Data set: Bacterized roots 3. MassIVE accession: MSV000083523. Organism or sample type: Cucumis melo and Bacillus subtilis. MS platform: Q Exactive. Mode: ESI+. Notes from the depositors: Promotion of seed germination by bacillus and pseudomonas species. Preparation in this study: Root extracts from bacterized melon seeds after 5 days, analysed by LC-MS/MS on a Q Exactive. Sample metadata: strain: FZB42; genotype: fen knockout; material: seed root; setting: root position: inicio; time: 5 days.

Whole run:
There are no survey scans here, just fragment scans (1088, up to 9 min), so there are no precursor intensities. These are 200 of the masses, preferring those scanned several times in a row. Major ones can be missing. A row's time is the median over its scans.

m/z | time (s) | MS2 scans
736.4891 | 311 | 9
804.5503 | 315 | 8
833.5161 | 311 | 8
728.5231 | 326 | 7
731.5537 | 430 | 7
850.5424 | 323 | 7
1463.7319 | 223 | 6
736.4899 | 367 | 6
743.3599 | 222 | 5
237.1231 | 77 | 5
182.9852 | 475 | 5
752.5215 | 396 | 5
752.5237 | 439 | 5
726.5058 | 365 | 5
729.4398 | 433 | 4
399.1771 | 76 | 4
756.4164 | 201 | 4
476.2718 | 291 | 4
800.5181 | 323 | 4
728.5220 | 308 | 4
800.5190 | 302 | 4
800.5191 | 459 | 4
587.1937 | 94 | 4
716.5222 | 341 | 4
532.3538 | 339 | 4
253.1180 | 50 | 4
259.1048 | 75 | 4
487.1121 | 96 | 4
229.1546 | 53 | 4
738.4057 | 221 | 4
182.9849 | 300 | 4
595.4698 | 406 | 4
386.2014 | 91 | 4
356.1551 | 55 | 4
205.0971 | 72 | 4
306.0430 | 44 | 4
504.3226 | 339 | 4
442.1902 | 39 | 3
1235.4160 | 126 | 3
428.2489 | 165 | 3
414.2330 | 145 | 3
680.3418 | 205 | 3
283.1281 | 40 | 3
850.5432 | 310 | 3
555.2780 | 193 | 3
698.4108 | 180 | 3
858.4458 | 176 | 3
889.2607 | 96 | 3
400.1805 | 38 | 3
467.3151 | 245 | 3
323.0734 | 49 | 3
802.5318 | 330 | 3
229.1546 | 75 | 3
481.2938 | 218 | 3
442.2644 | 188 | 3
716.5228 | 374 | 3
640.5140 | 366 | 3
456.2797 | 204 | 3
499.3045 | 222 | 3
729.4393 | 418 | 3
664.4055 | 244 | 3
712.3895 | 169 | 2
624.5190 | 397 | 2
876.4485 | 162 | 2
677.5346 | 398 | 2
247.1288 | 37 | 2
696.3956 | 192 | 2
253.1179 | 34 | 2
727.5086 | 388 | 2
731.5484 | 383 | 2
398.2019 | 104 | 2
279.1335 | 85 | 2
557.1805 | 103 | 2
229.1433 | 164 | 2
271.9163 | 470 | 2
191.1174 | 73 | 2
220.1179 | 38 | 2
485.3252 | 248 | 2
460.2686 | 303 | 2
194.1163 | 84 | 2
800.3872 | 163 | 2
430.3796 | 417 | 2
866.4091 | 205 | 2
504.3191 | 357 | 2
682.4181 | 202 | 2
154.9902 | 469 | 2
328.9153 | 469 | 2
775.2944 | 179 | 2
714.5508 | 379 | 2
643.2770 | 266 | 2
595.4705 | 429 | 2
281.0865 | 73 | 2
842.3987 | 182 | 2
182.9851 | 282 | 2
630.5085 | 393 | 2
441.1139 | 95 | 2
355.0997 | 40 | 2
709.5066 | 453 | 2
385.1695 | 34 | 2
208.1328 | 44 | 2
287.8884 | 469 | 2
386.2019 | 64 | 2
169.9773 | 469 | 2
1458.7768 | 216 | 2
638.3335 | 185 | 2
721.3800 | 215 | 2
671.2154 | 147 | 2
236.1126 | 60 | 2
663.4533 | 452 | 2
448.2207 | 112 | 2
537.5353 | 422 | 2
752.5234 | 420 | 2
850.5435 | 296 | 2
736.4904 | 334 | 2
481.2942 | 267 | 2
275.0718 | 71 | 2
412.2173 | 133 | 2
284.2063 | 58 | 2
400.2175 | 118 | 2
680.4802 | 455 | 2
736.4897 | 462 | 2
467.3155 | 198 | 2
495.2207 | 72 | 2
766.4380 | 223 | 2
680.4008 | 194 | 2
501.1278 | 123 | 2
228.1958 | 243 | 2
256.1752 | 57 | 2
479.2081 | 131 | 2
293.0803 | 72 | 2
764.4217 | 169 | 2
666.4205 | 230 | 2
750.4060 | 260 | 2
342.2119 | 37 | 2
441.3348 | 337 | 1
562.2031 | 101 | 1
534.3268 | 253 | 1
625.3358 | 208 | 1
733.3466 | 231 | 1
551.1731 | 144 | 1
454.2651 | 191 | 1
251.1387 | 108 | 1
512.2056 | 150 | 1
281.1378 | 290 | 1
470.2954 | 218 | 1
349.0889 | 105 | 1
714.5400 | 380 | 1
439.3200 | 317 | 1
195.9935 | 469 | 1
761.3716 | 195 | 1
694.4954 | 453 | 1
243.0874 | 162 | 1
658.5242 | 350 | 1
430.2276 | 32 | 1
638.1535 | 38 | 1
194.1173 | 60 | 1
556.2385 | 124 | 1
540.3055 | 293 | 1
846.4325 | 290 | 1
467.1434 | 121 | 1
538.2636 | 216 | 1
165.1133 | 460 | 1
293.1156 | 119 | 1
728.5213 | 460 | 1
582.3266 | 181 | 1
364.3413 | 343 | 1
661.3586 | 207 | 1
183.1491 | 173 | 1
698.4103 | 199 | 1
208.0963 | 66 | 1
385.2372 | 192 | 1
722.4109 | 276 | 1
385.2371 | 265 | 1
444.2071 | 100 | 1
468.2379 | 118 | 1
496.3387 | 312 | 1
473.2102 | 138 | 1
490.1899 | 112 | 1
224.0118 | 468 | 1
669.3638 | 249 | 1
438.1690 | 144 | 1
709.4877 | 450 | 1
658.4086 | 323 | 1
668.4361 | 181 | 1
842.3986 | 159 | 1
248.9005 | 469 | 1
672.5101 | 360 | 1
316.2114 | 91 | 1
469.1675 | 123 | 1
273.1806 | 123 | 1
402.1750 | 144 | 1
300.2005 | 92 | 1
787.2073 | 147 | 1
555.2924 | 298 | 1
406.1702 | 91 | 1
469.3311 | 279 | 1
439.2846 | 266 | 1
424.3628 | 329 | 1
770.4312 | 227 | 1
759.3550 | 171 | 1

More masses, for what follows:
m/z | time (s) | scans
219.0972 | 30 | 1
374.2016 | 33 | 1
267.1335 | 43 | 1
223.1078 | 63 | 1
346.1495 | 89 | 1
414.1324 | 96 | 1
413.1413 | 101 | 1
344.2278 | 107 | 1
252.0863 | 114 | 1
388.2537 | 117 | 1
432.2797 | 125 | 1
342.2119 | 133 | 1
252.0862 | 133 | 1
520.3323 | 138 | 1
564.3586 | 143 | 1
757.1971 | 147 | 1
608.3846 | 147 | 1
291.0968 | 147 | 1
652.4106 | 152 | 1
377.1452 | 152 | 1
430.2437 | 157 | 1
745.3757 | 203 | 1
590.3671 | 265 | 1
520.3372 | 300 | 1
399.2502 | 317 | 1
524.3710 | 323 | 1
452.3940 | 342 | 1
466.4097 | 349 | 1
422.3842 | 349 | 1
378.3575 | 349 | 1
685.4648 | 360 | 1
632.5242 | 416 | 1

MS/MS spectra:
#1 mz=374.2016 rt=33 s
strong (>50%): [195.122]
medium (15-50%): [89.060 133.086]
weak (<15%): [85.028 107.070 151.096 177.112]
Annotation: Tentatively OCCOCCOCCOCCOC1OC(CO)C(O)C(O)C1O or a related isomer (C14H28O10, [M+NH4]+). Confidence 0.69. Likely class: Organooxygen compounds.
Fragment ions:
- m/z 195.122 C8H19O5+
- m/z 177.112 C8H17O4+
- m/z 151.096 C6H15O4+
- m/z 133.086 C6H13O3+
- m/z 107.070 C4H11O3+
- m/z 89.060 C4H9O2+
- m/z 85.028 C4H5O2+

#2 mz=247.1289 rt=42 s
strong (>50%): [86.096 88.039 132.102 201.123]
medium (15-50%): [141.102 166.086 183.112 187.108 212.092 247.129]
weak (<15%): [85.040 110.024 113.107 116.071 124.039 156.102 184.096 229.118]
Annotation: Level 2: aspartylleucine | C10H18N2O5 | [M+H]+ | CC(C)CC(NC(=O)C(N)CC(=O)O)C(=O)O Isomers are not excluded. Class: Organic acids and derivatives > Carboxylic acids and derivatives.
Fragment ions:
- m/z 247.129 C10H19N2O5+ precursor
- m/z 229.118 C10H17N2O4+ loss of H2O
- m/z 212.092 C10H14NO4+ loss of H2O + NH3
- m/z 201.123 C9H17N2O3+ loss of CH2O2
- m/z 187.108 C8H15N2O3+ loss of C2H4O2
- m/z 184.096 C9H14NO3+ loss of CH5NO2
- m/z 183.112 C9H15N2O2+ loss of CH2O2 + H2O
- m/z 166.086 C9H12NO2+
- m/z 156.102 C8H14NO2+ loss of C2H5NO3
- m/z 141.102 C7H13N2O+
- m/z 132.102 C6H14NO2+
- m/z 124.039 C6H6NO2+
- m/z 116.071 C5H10NO2+
- m/z 113.107 C6H13N2+
- m/z 110.024 C5H4NO2+
- m/z 88.039 C3H6NO2+
- m/z 86.096 C5H12N+
- m/z 85.040 C3H5N2O+

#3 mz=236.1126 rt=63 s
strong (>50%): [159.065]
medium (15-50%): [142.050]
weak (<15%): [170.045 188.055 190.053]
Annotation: Best structure, with high confidence: triacetin, CC(=O)OCC(COC(C)=O)OC(C)=O (C9H14O6, [M+NH4]+). Confidence 0.96. Likely class: Glycerolipids.
Fragment ions:
- m/z 188.055 C7H10NO5+
- m/z 170.045 C7H8NO4+
- m/z 159.065 C7H11O4+ loss of C2H7NO2
Chance of each structure for C9H14O6 [M+NH4]+:
- triacetin, CC(=O)OCC(COC(C)=O)OC(C)=O, p=0.96
- something else, p=0.04

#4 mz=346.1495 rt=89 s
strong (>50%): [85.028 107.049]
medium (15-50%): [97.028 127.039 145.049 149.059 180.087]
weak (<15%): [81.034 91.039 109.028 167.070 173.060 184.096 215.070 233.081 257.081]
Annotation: Tentatively O=C(O)CCc1ccc(OC2OC(CO)C(O)C(O)C2O)cc1 or a related isomer (C15H20O8, [M+NH4]+). Confidence 0.59. Likely class: Organooxygen compounds.
Fragment ions:
- m/z 257.081 C15H13O4+
- m/z 233.081 C13H13O4+
- m/z 215.070 C13H11O3+
- m/z 184.096 C9H14NO3+
- m/z 180.087 C6H14NO5+
- m/z 173.060 C11H9O2+
- m/z 167.070 C9H11O3+
- m/z 149.059 C9H9O2+
- m/z 145.049 C6H9O4+
- m/z 127.039 C6H7O3+
- m/z 109.028 C6H5O2+
- m/z 107.049 C7H7O+
- m/z 97.028 C5H5O2+
- m/z 91.039 C3H7O3+
- m/z 85.028 C4H5O2+
- m/z 81.034 C5H5O+

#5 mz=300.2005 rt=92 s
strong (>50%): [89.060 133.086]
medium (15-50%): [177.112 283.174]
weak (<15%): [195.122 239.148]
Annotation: Best structure, with high confidence: Hexaethylene glycol, OCCOCCOCCOCCOCCOCCO (C12H26O7, [M+NH4]+). Confidence 0.95. Likely class: Organooxygen compounds.
Fragment ions:
- m/z 283.174 C12H27O7+ loss of NH3
- m/z 133.086 C6H13O3+
- m/z 89.060 C4H9O2+
Chance of each structure for C12H26O7 [M+NH4]+:
- Hexaethylene glycol, OCCOCCOCCOCCOCCOCCO, p=0.95
- something else, p=0.05

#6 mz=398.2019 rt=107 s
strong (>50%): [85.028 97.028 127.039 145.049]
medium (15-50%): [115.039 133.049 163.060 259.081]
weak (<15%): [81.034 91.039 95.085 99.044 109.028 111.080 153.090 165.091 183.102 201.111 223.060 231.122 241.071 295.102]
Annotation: Tentatively C=C(C)CCOC1OC(COC2OCC(O)C(O)C2O)C(O)C(O)C1O or a related isomer (C16H28O10, [M+NH4]+). Confidence 0.52. Likely class: Fatty Acyls.
Fragment ions:
- m/z 295.102 C11H19O9+
- m/z 231.122 C11H19O5+
- m/z 201.111 C10H17O4+
- m/z 165.091 C10H13O2+
- m/z 163.060 C6H11O5+
- m/z 153.090 C9H13O2+
- m/z 145.049 C6H9O4+
- m/z 133.049 C5H9O4+
- m/z 127.039 C6H7O3+
- m/z 115.039 C5H7O3+
- m/z 111.080 C7H11O+
- m/z 109.028 C6H5O2+
- m/z 99.044 C5H7O2+
- m/z 97.028 C5H5O2+
- m/z 95.085 C7H11+
- m/z 91.039 C3H7O3+
- m/z 85.028 C4H5O2+
- m/z 81.034 C5H5O+
Chance of each structure for C16H28O10 [M+NH4]+:
- C=C(C)CCOC1OC(COC2OCC(O)C(O)C2O)C(O)C(O)C1O, p=0.08
- C=C(C)CCOC1OC(COC2OC(CO)C(O)C2O)C(O)C(O)C1O, p=0.05
- CCC=CCOC1OC(COC2OCC(O)C(O)C2O)C(O)C(O)C1O, p=0.05
- something else, p=0.82

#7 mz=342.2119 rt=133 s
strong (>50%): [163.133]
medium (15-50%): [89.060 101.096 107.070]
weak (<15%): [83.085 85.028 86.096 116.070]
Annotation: Likely CCCCOCCOCCOC1OC(CO)C(O)C(O)C1O or a close isomer (C14H28O8, [M+NH4]+). Confidence 0.74. Likely class: Organooxygen compounds.
Fragment ions:
- m/z 163.133 C8H19O3+
- m/z 107.070 C4H11O3+
- m/z 101.096 C6H13O+
- m/z 89.060 C4H9O2+
- m/z 85.028 C4H5O2+

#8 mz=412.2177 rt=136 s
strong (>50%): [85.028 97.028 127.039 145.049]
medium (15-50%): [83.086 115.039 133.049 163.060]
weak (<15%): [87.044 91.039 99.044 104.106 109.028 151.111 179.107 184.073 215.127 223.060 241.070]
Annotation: Likely 3-Hexenylvicianoside, CCC=CCCOC1OC(COC2OCC(O)C(O)C2O)C(O)C(O)C1O or a close isomer (C17H30O10, [M+NH4]+). Confidence 0.75. Likely class: Fatty Acyls.
Fragment ions:
- m/z 223.060 C11H11O5+
- m/z 215.127 C11H19O4+
- m/z 163.060 C6H11O5+
- m/z 145.049 C6H9O4+
- m/z 133.049 C5H9O4+
- m/z 127.039 C6H7O3+
- m/z 115.039 C5H7O3+
- m/z 99.044 C5H7O2+
- m/z 97.028 C5H5O2+
- m/z 85.028 C4H5O2+
- m/z 83.086 C6H11+
Chance of each structure for C17H30O10 [M+NH4]+:
- 3-Hexenylvicianoside, CCC=CCCOC1OC(COC2OCC(O)C(O)C2O)C(O)C(O)C1O, p=0.40
- CCC=CCCOC1OC(COC2OC(CO)C(O)C2O)C(O)C(O)C1O, p=0.09
- CCC=CCCOC1OC(COC2OCC(O)(CO)C2O)C(O)C(O)C1O, p=0.04
- something else, p=0.47

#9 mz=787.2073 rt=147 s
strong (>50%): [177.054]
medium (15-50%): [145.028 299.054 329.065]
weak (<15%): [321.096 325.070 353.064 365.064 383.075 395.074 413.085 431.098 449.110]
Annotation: [M+H]+ of C37H38O19: COc1cc(C=CC(=O)OCC2OC(OC3C(c4c(O)cc5oc(-c6ccc(O)c(O)c6)cc(=O)c5c4O)OC(CO)C(O)C3O)C(O)C(O)C2O)ccc1O, or an isomer much like it. Confidence 0.99. Likely class: Flavonoids.
Fragment ions:
- m/z 431.098 C21H19O10+
- m/z 413.085 C21H17O9+
- m/z 395.074 C21H15O8+
- m/z 383.075 C20H15O8+
- m/z 353.064 C19H13O7+
- m/z 329.065 C17H13O7+
- m/z 321.096 C16H17O7+
- m/z 299.054 C16H11O6+
- m/z 177.054 C10H9O3+
- m/z 145.028 C9H5O2+
Chance of each structure for C37H38O19 [M+H]+:
- COc1cc(C=CC(=O)OCC2OC(OC3C(c4c(O)cc5oc(-c6ccc(O)c(O)c6)cc(=O)c5c4O)OC(CO)C(O)C3O)C(O)C(O)C2O)ccc1O, p=0.19
- 7-O-(6-feruoylglucosyl)isoorientin, COc1cc(C=CC(=O)OCC2OC(Oc3cc4oc(-c5ccc(O)c(O)c5)cc(=O)c4c(O)c3C3OC(CO)C(O)C(O)C3O)C(O)C(O)C2O)ccc1O, p=0.08
- something else, p=0.73

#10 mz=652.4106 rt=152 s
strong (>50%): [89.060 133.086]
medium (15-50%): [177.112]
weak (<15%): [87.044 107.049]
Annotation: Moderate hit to HO-PEG14-OH, OCCOCCOCCOCCOCCOCCOCCOCCOCCOCCOCCOCCOCCOCCO; C28H58O15 as [M+NH4]+. The formula is firmer than the structure.
Fragment ions:
- m/z 177.112 C8H17O4+
- m/z 133.086 C6H13O3+
- m/z 89.060 C4H9O2+
- m/z 87.044 C4H7O2+

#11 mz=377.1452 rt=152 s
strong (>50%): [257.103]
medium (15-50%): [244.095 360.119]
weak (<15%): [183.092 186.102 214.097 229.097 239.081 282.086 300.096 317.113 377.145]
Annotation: [M+H]+ of C17H20N4O6, probably Riboflavin, Cc1cc2nc3c(=O)[nH]c(=O)nc-3n(CC(O)C(O)C(O)CO)c2cc1C. Confidence 0.81. Likely class: Pteridines and derivatives.
Fragment ions:
- m/z 377.145 C17H21N4O6+ precursor
- m/z 360.119 C17H18N3O6+ loss of NH3
- m/z 300.096 C15H14N3O4+ loss of C2H7NO2
- m/z 282.086 C15H12N3O3+
- m/z 257.103 C13H13N4O2+
- m/z 244.095 C12H12N4O2+•
- m/z 239.081 C14H11N2O2+
- m/z 229.097 C13H13N2O2+
- m/z 214.097 C12H12N3O+
- m/z 186.102 C11H12N3+
Chance of each structure for C17H20N4O6 [M+H]+:
- Riboflavin, Cc1cc2nc3c(=O)[nH]c(=O)nc-3n(CC(O)C(O)C(O)CO)c2cc1C, p=0.81
- something else, p=0.19

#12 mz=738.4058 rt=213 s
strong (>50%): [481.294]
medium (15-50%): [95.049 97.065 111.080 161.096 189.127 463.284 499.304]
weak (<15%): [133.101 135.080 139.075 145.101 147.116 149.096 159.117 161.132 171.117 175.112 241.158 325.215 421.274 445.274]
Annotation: Level 2: Cucurbitacin B 2-O-beta-D-glucoside | C38H56O13 | [M+NH4]+ | C1(=O)C(OC2OC(CO)C(O)C(O)C2O)CC2C(=CCC3C2(C)C(=O)CC2(C)C(C(C)(O)C(=O)C=CC(C)(C)OC(C)=O)C(O)CC32C)C1(C)C No standard was run, so an isomer is possible. Class: Steroids and steroid derivatives.
Fragment ions:
- m/z 481.294 C30H41O5+
- m/z 421.274 C28H37O3+
- m/z 325.215 C22H29O2+
- m/z 241.158 C17H21O+
- m/z 189.127 C13H17O+
- m/z 175.112 C12H15O+
- m/z 171.117 C13H15+
- m/z 161.132 C12H17+
- m/z 161.096 C11H13O+
- m/z 159.117 C12H15+
- m/z 149.096 C10H13O+
- m/z 147.116 C11H15+
- m/z 145.101 C11H13+
- m/z 139.075 C8H11O2+
- m/z 135.080 C9H11O+
- m/z 133.101 C10H13+
- m/z 111.080 C7H11O+
- m/z 97.065 C6H9O+
- m/z 95.049 C6H7O+

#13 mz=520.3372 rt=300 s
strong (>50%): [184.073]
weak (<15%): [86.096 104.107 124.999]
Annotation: LPC 18:2, C26H50NO7P, [M+H]+; lysophosphatidylcholine by its class-specific fragments.
Fragment ions:
- m/z 184.073 C5H15NO4P+
- m/z 124.999 C2H6O4P+
- m/z 104.107 C5H14NO+
- m/z 86.096 C5H12N+

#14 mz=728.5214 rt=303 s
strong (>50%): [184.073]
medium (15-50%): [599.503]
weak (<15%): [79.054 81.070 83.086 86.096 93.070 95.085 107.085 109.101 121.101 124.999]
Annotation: Level 3: PC 32:3 | C40H74NO8P | [M+H]+.
Fragment ions:
- m/z 599.503 C39H67O4+
- m/z 184.073 C5H15NO4P+
- m/z 121.101 C9H13+
- m/z 109.101 C8H13+
- m/z 95.085 C7H11+
- m/z 93.070 C7H9+
- m/z 86.096 C5H12N+
- m/z 81.070 C6H9+
- m/z 79.054 C6H7+

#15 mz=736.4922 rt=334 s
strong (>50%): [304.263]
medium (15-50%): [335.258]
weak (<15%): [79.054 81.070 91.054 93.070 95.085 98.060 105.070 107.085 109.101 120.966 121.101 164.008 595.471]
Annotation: Tentatively LNAPE 36:6|LNAPE 18:3/N-18:3, CCC=CCC=CCC=CCCCCCCCC(=O)NCCOP(=O)(O)OCC(O)COC(=O)CCCCCCCC=CCC=CCC=CCC or a related isomer (C41H70NO8P, [M+H]+). Confidence 0.51. Likely class: Glycerophospholipids.
Fragment ions:
- m/z 595.471 C39H63O4+
- m/z 335.258 C21H35O3+
- m/z 304.263 C20H34NO+
- m/z 121.101 C9H13+
- m/z 109.101 C8H13+
- m/z 107.085 C8H11+
- m/z 105.070 C8H9+
- m/z 95.085 C7H11+
- m/z 93.070 C7H9+
- m/z 81.070 C6H9+
- m/z 79.054 C6H7+

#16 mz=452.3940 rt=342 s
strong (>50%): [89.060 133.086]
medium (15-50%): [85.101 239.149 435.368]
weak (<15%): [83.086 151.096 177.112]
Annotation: Tentatively CCCCCCCCCCCCCCOCCOCCOCCOCCOCCO or a related isomer (C24H50O6, [M+NH4]+). Confidence 0.55. Likely class: Organooxygen compounds.
Fragment ions:
- m/z 435.368 C24H51O6+ loss of NH3
- m/z 239.149 C10H23O6+
- m/z 151.096 C6H15O4+
- m/z 85.101 C6H13+
- m/z 83.086 C6H11+

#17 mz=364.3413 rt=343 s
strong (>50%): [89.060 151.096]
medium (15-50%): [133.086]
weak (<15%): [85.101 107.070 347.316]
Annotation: Tentatively 2-[2-(2-tetradecoxyethoxy)ethoxy]ethanol, CCCCCCCCCCCCCCOCCOCCOCCO or a related isomer (C20H42O4, [M+NH4]+). Confidence 0.61. Likely class: Organooxygen compounds.
Fragment ions:
- m/z 347.316 C20H43O4+ loss of NH3
- m/z 151.096 C6H15O4+
- m/z 107.070 C4H11O3+
- m/z 85.101 C6H13+

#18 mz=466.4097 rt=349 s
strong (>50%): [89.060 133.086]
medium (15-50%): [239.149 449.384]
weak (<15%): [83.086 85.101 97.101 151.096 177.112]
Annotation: Tentatively CCCCCCCCCCCCCCCOCCOCCOCCOCCOCCO or a related isomer (C25H52O6, [M+NH4]+). Confidence 0.53. Likely class: Organooxygen compounds.
Fragment ions:
- m/z 449.384 C25H53O6+ loss of NH3
- m/z 239.149 C10H23O6+
- m/z 151.096 C6H15O4+
- m/z 97.101 C7H13+
- m/z 85.101 C6H13+

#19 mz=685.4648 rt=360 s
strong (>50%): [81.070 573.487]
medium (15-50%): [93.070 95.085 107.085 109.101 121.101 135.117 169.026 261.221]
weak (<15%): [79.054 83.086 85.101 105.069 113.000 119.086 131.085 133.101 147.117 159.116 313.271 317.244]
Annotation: Tentatively COc1cc(C=CC(=O)OCCCCCCCCCCCCCCCCCCCCCCCCCC(=O)OCC(O)CO)ccc1O or a related isomer (C39H66O8, [M+Na]+). This ion alone may not settle the call. Confidence 0.51.
Fragment ions:
- m/z 573.487 C37H65O4+
- m/z 317.244 C19H34NaO2+
- m/z 261.221 C18H29O+
- m/z 169.026 C9H6NaO2+
- m/z 159.116 C12H15+
- m/z 147.117 C11H15+
- m/z 135.117 C10H15+
- m/z 133.101 C10H13+
- m/z 131.085 C10H11+
- m/z 121.101 C9H13+
- m/z 119.086 C9H11+
- m/z 109.101 C8H13+
- m/z 107.085 C8H11+
- m/z 105.069 C8H9+
- m/z 95.085 C7H11+
- m/z 93.070 C7H9+
- m/z 85.101 C6H13+
- m/z 83.086 C6H11+
- m/z 81.070 C6H9+
- m/z 79.054 C6H7+

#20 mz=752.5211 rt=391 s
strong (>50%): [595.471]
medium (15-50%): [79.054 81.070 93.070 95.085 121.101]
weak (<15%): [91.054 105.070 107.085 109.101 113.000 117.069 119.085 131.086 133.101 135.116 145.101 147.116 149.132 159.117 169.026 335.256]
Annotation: Tentatively CCC=CCC=CCC=CCC=CCCCCC(=O)OC(COC(=O)CCCCCCCC=CCC=CCCCCCC)COP(=O)(O)OCC or a related isomer (C42H71O8P, [M+NH4]+). Confidence 0.52.
Fragment ions:
- m/z 169.026 C4H10O5P+
- m/z 159.117 C12H15+
- m/z 147.116 C11H15+
- m/z 145.101 C11H13+
- m/z 135.116 C10H15+
- m/z 133.101 C10H13+
- m/z 121.101 C9H13+
- m/z 119.085 C9H11+
- m/z 107.085 C8H11+
- m/z 105.070 C8H9+
- m/z 95.085 C7H11+
- m/z 93.070 C7H9+
- m/z 91.054 C7H7+
- m/z 81.070 C6H9+
- m/z 79.054 C6H7+

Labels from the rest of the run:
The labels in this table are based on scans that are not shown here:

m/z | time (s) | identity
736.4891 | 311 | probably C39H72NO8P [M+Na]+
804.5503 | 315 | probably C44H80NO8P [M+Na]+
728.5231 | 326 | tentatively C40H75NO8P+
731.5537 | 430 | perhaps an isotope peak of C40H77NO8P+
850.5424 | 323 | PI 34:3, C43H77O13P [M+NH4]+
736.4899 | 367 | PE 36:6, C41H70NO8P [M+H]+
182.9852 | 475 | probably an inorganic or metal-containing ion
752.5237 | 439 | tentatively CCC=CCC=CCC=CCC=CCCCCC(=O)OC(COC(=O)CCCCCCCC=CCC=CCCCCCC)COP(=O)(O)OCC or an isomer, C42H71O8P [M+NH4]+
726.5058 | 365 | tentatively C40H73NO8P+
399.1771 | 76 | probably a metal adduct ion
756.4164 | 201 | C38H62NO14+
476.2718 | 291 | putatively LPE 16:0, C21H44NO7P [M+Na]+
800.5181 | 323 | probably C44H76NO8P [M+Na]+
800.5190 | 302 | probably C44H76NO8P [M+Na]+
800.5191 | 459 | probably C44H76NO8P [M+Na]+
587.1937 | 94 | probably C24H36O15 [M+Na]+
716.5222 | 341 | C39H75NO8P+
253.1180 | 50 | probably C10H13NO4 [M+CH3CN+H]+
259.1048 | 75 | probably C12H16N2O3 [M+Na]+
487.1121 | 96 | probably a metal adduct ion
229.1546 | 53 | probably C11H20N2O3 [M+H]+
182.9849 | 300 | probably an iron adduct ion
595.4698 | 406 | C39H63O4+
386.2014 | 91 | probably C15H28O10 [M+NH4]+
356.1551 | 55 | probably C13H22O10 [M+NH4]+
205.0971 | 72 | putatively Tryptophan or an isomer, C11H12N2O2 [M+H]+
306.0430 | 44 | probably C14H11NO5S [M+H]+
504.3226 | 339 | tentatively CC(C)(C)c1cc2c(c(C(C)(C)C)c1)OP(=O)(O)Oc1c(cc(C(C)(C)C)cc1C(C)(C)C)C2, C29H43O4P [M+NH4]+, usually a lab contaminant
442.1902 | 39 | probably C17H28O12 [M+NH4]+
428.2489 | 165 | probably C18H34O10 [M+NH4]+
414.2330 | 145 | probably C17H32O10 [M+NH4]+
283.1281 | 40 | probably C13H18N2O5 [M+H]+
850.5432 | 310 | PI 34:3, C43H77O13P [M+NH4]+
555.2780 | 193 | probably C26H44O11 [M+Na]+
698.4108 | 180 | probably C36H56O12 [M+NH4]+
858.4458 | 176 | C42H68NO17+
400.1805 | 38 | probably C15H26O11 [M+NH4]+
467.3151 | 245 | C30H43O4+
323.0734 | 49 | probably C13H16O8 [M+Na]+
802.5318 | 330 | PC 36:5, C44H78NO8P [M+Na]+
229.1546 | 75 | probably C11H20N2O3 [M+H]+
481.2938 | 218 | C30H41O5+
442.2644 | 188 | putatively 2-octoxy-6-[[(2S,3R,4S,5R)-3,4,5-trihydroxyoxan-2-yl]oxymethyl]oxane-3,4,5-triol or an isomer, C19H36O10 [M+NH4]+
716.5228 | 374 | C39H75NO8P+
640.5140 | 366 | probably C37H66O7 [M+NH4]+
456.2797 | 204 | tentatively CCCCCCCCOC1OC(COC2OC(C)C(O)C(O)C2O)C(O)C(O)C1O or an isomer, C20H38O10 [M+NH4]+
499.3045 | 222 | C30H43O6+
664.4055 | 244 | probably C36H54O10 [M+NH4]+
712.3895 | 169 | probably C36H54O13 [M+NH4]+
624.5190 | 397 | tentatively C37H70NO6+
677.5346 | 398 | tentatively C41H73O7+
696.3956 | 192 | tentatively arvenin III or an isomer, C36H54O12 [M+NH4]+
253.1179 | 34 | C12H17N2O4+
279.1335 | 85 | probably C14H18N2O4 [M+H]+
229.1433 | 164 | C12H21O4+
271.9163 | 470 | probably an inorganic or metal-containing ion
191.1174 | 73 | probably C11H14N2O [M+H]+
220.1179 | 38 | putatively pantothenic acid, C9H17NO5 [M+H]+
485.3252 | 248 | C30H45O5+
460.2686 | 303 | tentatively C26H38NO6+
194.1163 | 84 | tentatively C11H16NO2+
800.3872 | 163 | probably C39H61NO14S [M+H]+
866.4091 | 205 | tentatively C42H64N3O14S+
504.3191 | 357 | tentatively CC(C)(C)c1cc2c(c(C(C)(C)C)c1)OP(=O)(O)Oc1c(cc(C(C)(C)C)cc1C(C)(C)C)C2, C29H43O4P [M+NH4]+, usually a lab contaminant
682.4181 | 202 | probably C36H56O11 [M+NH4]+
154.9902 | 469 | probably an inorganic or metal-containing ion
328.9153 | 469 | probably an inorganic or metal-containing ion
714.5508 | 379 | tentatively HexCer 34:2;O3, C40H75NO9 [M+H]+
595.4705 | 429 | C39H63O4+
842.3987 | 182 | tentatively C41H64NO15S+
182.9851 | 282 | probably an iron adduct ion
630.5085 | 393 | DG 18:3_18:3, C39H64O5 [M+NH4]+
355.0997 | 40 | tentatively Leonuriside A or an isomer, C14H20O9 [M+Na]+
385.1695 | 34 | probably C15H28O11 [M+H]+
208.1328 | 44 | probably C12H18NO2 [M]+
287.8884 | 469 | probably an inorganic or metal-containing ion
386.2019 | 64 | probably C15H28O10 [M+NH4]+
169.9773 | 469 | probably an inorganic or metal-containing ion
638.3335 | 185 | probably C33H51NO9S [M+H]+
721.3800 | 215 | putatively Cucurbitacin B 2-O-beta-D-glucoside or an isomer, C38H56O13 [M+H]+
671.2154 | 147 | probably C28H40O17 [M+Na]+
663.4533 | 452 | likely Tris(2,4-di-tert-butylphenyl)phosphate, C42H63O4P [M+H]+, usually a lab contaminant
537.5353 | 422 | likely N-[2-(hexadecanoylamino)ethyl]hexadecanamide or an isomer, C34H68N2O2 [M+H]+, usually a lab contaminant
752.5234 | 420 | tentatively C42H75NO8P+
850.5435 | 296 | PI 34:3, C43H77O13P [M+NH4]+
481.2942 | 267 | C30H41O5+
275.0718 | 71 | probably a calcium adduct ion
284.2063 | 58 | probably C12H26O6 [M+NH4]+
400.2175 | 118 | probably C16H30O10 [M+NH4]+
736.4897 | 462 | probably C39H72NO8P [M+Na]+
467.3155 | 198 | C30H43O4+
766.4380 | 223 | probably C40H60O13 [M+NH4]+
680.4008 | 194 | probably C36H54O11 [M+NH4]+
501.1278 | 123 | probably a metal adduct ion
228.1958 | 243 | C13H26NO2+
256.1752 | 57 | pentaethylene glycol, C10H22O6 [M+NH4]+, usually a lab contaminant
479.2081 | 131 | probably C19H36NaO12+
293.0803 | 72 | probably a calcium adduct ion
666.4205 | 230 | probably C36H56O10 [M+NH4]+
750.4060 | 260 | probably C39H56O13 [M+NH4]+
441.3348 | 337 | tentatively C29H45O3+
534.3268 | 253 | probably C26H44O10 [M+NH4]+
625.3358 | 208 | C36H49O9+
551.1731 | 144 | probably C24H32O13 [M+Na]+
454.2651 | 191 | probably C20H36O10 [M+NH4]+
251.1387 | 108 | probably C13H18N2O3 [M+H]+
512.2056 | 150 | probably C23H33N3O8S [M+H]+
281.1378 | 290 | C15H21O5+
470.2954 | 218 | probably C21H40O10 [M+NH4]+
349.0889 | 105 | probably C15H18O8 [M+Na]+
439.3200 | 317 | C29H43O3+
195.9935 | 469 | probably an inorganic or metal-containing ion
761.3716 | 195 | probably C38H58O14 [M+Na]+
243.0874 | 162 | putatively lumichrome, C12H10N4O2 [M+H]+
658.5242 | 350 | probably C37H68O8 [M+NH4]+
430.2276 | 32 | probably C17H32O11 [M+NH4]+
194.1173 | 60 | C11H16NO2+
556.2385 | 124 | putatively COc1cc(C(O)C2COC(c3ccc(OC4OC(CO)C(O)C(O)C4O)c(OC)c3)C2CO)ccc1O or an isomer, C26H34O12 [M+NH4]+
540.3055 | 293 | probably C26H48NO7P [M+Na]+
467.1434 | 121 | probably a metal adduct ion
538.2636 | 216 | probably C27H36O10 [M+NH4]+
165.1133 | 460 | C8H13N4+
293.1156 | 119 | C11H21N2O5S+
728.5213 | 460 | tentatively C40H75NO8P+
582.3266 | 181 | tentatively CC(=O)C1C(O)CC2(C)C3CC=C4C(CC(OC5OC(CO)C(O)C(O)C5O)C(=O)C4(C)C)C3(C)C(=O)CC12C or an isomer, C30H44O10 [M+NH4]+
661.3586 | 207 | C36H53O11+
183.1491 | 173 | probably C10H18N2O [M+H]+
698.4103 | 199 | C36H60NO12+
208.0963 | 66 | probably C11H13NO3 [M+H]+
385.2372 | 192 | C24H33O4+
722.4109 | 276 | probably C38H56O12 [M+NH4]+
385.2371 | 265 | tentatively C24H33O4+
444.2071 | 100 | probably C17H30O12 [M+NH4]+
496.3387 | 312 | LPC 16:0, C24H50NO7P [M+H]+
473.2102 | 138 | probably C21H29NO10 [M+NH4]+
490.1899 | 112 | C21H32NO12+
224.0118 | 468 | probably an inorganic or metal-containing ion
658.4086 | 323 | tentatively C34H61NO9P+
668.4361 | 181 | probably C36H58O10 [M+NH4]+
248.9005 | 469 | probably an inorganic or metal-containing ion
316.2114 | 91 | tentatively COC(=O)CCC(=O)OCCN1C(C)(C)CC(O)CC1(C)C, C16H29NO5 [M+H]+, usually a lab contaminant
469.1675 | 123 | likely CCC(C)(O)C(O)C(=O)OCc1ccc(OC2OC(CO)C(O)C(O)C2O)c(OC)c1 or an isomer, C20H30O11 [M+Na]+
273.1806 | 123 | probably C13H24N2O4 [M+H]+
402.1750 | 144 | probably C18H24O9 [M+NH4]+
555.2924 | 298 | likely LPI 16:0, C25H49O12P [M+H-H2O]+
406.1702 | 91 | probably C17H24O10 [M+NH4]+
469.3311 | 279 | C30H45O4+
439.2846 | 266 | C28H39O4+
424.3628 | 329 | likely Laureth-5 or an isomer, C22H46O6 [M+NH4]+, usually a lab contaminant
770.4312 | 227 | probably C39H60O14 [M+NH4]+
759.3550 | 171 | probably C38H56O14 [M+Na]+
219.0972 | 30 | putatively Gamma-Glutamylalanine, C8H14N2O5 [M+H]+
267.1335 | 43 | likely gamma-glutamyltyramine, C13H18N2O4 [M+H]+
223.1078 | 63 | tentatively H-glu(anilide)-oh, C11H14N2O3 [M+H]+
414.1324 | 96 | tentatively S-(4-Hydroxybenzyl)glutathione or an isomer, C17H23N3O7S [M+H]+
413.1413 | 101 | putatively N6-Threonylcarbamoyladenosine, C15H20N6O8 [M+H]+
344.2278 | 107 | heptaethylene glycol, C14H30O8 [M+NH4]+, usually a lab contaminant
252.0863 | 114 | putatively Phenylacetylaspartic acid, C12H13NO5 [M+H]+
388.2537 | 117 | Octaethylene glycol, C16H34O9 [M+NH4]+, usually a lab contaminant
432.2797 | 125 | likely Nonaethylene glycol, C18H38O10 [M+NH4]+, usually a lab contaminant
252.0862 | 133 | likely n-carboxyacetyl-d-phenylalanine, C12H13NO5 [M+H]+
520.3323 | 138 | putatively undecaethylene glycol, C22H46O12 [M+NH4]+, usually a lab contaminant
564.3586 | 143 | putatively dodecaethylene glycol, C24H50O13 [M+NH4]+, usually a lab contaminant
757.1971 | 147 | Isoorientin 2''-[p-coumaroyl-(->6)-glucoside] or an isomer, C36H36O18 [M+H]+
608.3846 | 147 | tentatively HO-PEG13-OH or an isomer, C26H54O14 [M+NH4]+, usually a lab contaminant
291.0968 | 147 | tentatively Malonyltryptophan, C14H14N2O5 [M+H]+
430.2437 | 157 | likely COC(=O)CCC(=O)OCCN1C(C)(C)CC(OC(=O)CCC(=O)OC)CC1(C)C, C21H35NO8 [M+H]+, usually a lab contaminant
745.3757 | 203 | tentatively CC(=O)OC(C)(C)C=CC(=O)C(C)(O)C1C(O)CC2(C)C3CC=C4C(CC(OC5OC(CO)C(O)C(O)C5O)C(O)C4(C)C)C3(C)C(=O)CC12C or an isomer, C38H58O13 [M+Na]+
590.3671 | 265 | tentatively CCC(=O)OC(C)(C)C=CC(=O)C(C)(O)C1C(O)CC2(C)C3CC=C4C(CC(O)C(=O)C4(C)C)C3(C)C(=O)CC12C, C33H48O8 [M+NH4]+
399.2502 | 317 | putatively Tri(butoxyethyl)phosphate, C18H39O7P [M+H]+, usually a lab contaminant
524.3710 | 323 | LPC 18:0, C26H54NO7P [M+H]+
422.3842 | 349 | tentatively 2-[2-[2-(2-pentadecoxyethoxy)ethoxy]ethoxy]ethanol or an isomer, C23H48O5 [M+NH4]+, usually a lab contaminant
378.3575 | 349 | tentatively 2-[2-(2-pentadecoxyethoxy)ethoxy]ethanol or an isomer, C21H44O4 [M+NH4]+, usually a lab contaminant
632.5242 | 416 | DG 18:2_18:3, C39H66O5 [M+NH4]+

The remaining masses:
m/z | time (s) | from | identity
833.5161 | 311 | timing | probably [M+H]+ of the molecule that gives 850.5432 (PI 34:3)
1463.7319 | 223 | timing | probably [2M+Na]+ of the molecule that gives 738.4057 (putatively Cucurbitacin B 2-O-beta-D-glucoside or an isomer)
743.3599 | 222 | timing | probably [M+Na]+ of the molecule that gives 738.4057 (putatively Cucurbitacin B 2-O-beta-D-glucoside or an isomer)
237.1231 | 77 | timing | probably [M+H]+ of the molecule that gives 259.1048 (C12H16N2O3)
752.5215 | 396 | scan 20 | tentatively CCC=CCC=CCC=CCC=CCCCCC(=O)OC(COC(=O)CCCCCCCC=CCC=CCCCCCC)COP(=O)(O)OCC or an isomer, C42H71O8P [M+NH4]+
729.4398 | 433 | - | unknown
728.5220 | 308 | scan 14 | PC 32:3, C40H74NO8P [M+H]+
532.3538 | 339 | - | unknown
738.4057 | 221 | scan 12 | putatively Cucurbitacin B 2-O-beta-D-glucoside or an isomer, C38H56O13 [M+NH4]+
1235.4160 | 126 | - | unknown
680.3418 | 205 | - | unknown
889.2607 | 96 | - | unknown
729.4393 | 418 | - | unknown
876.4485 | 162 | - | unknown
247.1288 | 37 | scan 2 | putatively aspartylleucine or an isomer, C10H18N2O5 [M+H]+
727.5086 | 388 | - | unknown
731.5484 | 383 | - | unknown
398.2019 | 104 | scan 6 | tentatively C=C(C)CCOC1OC(COC2OCC(O)C(O)C2O)C(O)C(O)C1O or an isomer, C16H28O10 [M+NH4]+
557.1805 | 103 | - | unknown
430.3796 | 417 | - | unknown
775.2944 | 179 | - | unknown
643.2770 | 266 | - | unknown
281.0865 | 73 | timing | probably [M+2Na-H]+ of the molecule that gives 259.1048 (C12H16N2O3)
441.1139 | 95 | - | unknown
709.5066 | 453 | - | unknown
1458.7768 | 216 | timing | probably [2M+NH4]+ of the molecule that gives 721.3800 (putatively Cucurbitacin B 2-O-beta-D-glucoside or an isomer)
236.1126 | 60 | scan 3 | triacetin, C9H14O6 [M+NH4]+
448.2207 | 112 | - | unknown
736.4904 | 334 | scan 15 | tentatively LNAPE 36:6|LNAPE 18:3/N-18:3 or an isomer, C41H70NO8P [M+H]+
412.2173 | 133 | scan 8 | likely 3-Hexenylvicianoside or an isomer, C17H30O10 [M+NH4]+
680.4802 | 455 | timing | probably [M+NH4]+ of the molecule that gives 663.4533 (likely Tris(2,4-di-tert-butylphenyl)phosphate), usually a lab contaminant
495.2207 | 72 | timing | probably [2M+Na]+ of the molecule that gives 259.1048 (C12H16N2O3)
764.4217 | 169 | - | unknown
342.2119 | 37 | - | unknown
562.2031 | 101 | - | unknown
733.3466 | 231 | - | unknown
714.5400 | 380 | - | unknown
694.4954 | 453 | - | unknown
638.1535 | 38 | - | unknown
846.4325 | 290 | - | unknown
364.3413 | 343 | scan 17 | tentatively 2-[2-(2-tetradecoxyethoxy)ethoxy]ethanol or an isomer, C20H42O4 [M+NH4]+, usually a lab contaminant
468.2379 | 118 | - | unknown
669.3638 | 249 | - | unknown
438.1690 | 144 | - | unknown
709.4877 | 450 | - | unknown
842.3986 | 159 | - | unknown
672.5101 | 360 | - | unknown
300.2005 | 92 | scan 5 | Hexaethylene glycol, C12H26O7 [M+NH4]+, usually a lab contaminant
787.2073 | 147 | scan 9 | COc1cc(C=CC(=O)OCC2OC(OC3C(c4c(O)cc5oc(-c6ccc(O)c(O)c6)cc(=O)c5c4O)OC(CO)C(O)C3O)C(O)C(O)C2O)ccc1O or an isomer, C37H38O19 [M+H]+
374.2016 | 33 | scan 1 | tentatively OCCOCCOCCOCCOC1OC(CO)C(O)C(O)C1O or an isomer, C14H28O10 [M+NH4]+, usually a lab contaminant
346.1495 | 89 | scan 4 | tentatively O=C(O)CCc1ccc(OC2OC(CO)C(O)C(O)C2O)cc1 or an isomer, C15H20O8 [M+NH4]+
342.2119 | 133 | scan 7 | likely CCCCOCCOCCOC1OC(CO)C(O)C(O)C1O or an isomer, C14H28O8 [M+NH4]+, usually a lab contaminant
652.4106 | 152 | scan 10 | tentatively HO-PEG14-OH or an isomer, C28H58O15 [M+NH4]+, usually a lab contaminant
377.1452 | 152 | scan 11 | likely Riboflavin, C17H20N4O6 [M+H]+
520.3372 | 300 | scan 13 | LPC 18:2, C26H50NO7P [M+H]+
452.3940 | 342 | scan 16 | tentatively CCCCCCCCCCCCCCOCCOCCOCCOCCOCCO or an isomer, C24H50O6 [M+NH4]+, usually a lab contaminant
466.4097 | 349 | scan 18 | tentatively CCCCCCCCCCCCCCCOCCOCCOCCOCCOCCO or an isomer, C25H52O6 [M+NH4]+, usually a lab contaminant
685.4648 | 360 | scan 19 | tentatively COc1cc(C=CC(=O)OCCCCCCCCCCCCCCCCCCCCCCCCCC(=O)OCC(O)CO)ccc1O or an isomer, C39H66O8 [M+Na]+

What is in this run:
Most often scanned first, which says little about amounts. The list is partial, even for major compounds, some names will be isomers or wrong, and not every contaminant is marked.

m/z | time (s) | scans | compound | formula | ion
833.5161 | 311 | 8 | PI 34:3 | C43H77O13P | probably [M+H]+
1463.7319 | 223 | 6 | putatively Cucurbitacin B 2-O-beta-D-glucoside or an isomer | C38H56O13 | probably [2M+Na]+
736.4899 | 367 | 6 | PE 36:6 | C41H70NO8P | [M+H]+
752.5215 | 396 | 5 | tentatively CCC=CCC=CCC=CCC=CCCCCC(=O)OC(COC(=O)CCCCCCCC=CCC=CCCCCCC)COP(=O)(O)OCC or an isomer | C42H71O8P | [M+NH4]+
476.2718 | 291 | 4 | putatively LPE 16:0 | C21H44NO7P | [M+Na]+
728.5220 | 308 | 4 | PC 32:3 | C40H74NO8P | [M+H]+
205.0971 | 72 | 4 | putatively Tryptophan or an isomer | C11H12N2O2 | [M+H]+
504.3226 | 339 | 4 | tentatively CC(C)(C)c1cc2c(c(C(C)(C)C)c1)OP(=O)(O)Oc1c(cc(C(C)(C)C)cc1C(C)(C)C)C2, usually a lab contaminant | C29H43O4P | [M+NH4]+
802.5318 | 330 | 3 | PC 36:5 | C44H78NO8P | [M+Na]+
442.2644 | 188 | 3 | putatively 2-octoxy-6-[[(2S,3R,4S,5R)-3,4,5-trihydroxyoxan-2-yl]oxymethyl]oxane-3,4,5-triol or an isomer | C19H36O10 | [M+NH4]+
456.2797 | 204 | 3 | tentatively CCCCCCCCOC1OC(COC2OC(C)C(O)C(O)C2O)C(O)C(O)C1O or an isomer | C20H38O10 | [M+NH4]+
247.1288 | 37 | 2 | putatively aspartylleucine or an isomer | C10H18N2O5 | [M+H]+
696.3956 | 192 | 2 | tentatively arvenin III or an isomer | C36H54O12 | [M+NH4]+
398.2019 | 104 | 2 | tentatively C=C(C)CCOC1OC(COC2OCC(O)C(O)C2O)C(O)C(O)C1O or an isomer | C16H28O10 | [M+NH4]+
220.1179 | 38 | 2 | putatively pantothenic acid | C9H17NO5 | [M+H]+
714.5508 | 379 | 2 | tentatively HexCer 34:2;O3 | C40H75NO9 | [M+H]+
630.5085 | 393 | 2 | DG 18:3_18:3 | C39H64O5 | [M+NH4]+
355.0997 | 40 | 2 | tentatively Leonuriside A or an isomer | C14H20O9 | [M+Na]+
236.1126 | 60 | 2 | triacetin | C9H14O6 | [M+NH4]+
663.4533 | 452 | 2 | likely Tris(2,4-di-tert-butylphenyl)phosphate, usually a lab contaminant | C42H63O4P | [M+H]+
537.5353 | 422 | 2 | likely N-[2-(hexadecanoylamino)ethyl]hexadecanamide or an isomer, usually a lab contaminant | C34H68N2O2 | [M+H]+
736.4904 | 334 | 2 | tentatively LNAPE 36:6|LNAPE 18:3/N-18:3 or an isomer | C41H70NO8P | [M+H]+
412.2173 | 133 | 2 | likely 3-Hexenylvicianoside or an isomer | C17H30O10 | [M+NH4]+
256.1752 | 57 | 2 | pentaethylene glycol, usually a lab contaminant | C10H22O6 | [M+NH4]+
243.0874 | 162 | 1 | putatively lumichrome | C12H10N4O2 | [M+H]+
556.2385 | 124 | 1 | putatively COc1cc(C(O)C2COC(c3ccc(OC4OC(CO)C(O)C(O)C4O)c(OC)c3)C2CO)ccc1O or an isomer | C26H34O12 | [M+NH4]+
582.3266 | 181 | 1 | tentatively CC(=O)C1C(O)CC2(C)C3CC=C4C(CC(OC5OC(CO)C(O)C(O)C5O)C(=O)C4(C)C)C3(C)C(=O)CC12C or an isomer | C30H44O10 | [M+NH4]+
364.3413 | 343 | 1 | tentatively 2-[2-(2-tetradecoxyethoxy)ethoxy]ethanol or an isomer, usually a lab contaminant | C20H42O4 | [M+NH4]+
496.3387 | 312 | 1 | LPC 16:0 | C24H50NO7P | [M+H]+
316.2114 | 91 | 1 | tentatively COC(=O)CCC(=O)OCCN1C(C)(C)CC(O)CC1(C)C, usually a lab contaminant | C16H29NO5 | [M+H]+
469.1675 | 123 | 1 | likely CCC(C)(O)C(O)C(=O)OCc1ccc(OC2OC(CO)C(O)C(O)C2O)c(OC)c1 or an isomer | C20H30O11 | [M+Na]+
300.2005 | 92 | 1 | Hexaethylene glycol, usually a lab contaminant | C12H26O7 | [M+NH4]+
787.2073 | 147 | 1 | COc1cc(C=CC(=O)OCC2OC(OC3C(c4c(O)cc5oc(-c6ccc(O)c(O)c6)cc(=O)c5c4O)OC(CO)C(O)C3O)C(O)C(O)C2O)ccc1O or an isomer | C37H38O19 | [M+H]+
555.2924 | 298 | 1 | likely LPI 16:0 | C25H49O12P | [M+H-H2O]+
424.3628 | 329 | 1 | likely Laureth-5 or an isomer, usually a lab contaminant | C22H46O6 | [M+NH4]+
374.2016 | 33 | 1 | tentatively OCCOCCOCCOCCOC1OC(CO)C(O)C(O)C1O or an isomer, usually a lab contaminant | C14H28O10 | [M+NH4]+
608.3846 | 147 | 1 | tentatively HO-PEG13-OH or an isomer, usually a lab contaminant | C26H54O14 | [M+NH4]+
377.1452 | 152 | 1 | likely Riboflavin | C17H20N4O6 | [M+H]+
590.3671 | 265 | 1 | tentatively CCC(=O)OC(C)(C)C=CC(=O)C(C)(O)C1C(O)CC2(C)C3CC=C4C(CC(O)C(=O)C4(C)C)C3(C)C(=O)CC12C | C33H48O8 | [M+NH4]+
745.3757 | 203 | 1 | tentatively CC(=O)OC(C)(C)C=CC(=O)C(C)(O)C1C(O)CC2(C)C3CC=C4C(CC(OC5OC(CO)C(O)C(O)C5O)C(O)C4(C)C)C3(C)C(=O)CC12C or an isomer | C38H58O13 | [M+Na]+
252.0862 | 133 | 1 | likely n-carboxyacetyl-d-phenylalanine | C12H13NO5 | [M+H]+
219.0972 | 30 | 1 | putatively Gamma-Glutamylalanine | C8H14N2O5 | [M+H]+
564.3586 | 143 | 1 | putatively dodecaethylene glycol, usually a lab contaminant | C24H50O13 | [M+NH4]+
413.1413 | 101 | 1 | putatively N6-Threonylcarbamoyladenosine | C15H20N6O8 | [M+H]+
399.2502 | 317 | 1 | putatively Tri(butoxyethyl)phosphate, usually a lab contaminant | C18H39O7P | [M+H]+
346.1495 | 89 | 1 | tentatively O=C(O)CCc1ccc(OC2OC(CO)C(O)C(O)C2O)cc1 or an isomer | C15H20O8 | [M+NH4]+
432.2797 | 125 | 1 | likely Nonaethylene glycol, usually a lab contaminant | C18H38O10 | [M+NH4]+
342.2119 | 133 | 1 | likely CCCCOCCOCCOC1OC(CO)C(O)C(O)C1O or an isomer, usually a lab contaminant | C14H28O8 | [M+NH4]+
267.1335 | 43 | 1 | likely gamma-glutamyltyramine | C13H18N2O4 | [M+H]+
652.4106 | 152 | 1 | tentatively HO-PEG14-OH or an isomer, usually a lab contaminant | C28H58O15 | [M+NH4]+
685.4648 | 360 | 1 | tentatively COc1cc(C=CC(=O)OCCCCCCCCCCCCCCCCCCCCCCCCCC(=O)OCC(O)CO)ccc1O or an isomer | C39H66O8 | [M+Na]+
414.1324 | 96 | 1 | tentatively S-(4-Hydroxybenzyl)glutathione or an isomer | C17H23N3O7S | [M+H]+
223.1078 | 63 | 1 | tentatively H-glu(anilide)-oh | C11H14N2O3 | [M+H]+
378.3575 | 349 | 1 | tentatively 2-[2-(2-pentadecoxyethoxy)ethoxy]ethanol or an isomer, usually a lab contaminant | C21H44O4 | [M+NH4]+
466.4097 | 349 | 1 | tentatively CCCCCCCCCCCCCCCOCCOCCOCCOCCOCCO or an isomer, usually a lab contaminant | C25H52O6 | [M+NH4]+
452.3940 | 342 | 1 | tentatively CCCCCCCCCCCCCCOCCOCCOCCOCCOCCO or an isomer, usually a lab contaminant | C24H50O6 | [M+NH4]+
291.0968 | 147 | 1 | tentatively Malonyltryptophan | C14H14N2O5 | [M+H]+
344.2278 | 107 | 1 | heptaethylene glycol, usually a lab contaminant | C14H30O8 | [M+NH4]+
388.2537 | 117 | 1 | Octaethylene glycol, usually a lab contaminant | C16H34O9 | [M+NH4]+
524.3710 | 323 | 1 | LPC 18:0 | C26H54NO7P | [M+H]+
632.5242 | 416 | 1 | DG 18:2_18:3 | C39H66O5 | [M+NH4]+
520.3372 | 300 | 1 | LPC 18:2 | C26H50NO7P | [M+H]+
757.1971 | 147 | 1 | Isoorientin 2''-[p-coumaroyl-(->6)-glucoside] or an isomer | C36H36O18 | [M+H]+
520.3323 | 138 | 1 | putatively undecaethylene glycol, usually a lab contaminant | C22H46O12 | [M+NH4]+
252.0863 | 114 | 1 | putatively Phenylacetylaspartic acid | C12H13NO5 | [M+H]+
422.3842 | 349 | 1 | tentatively 2-[2-[2-(2-pentadecoxyethoxy)ethoxy]ethoxy]ethanol or an isomer, usually a lab contaminant | C23H48O5 | [M+NH4]+
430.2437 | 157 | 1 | likely COC(=O)CCC(=O)OCCN1C(C)(C)CC(OC(=O)CCC(=O)OC)CC1(C)C, usually a lab contaminant | C21H35NO8 | [M+H]+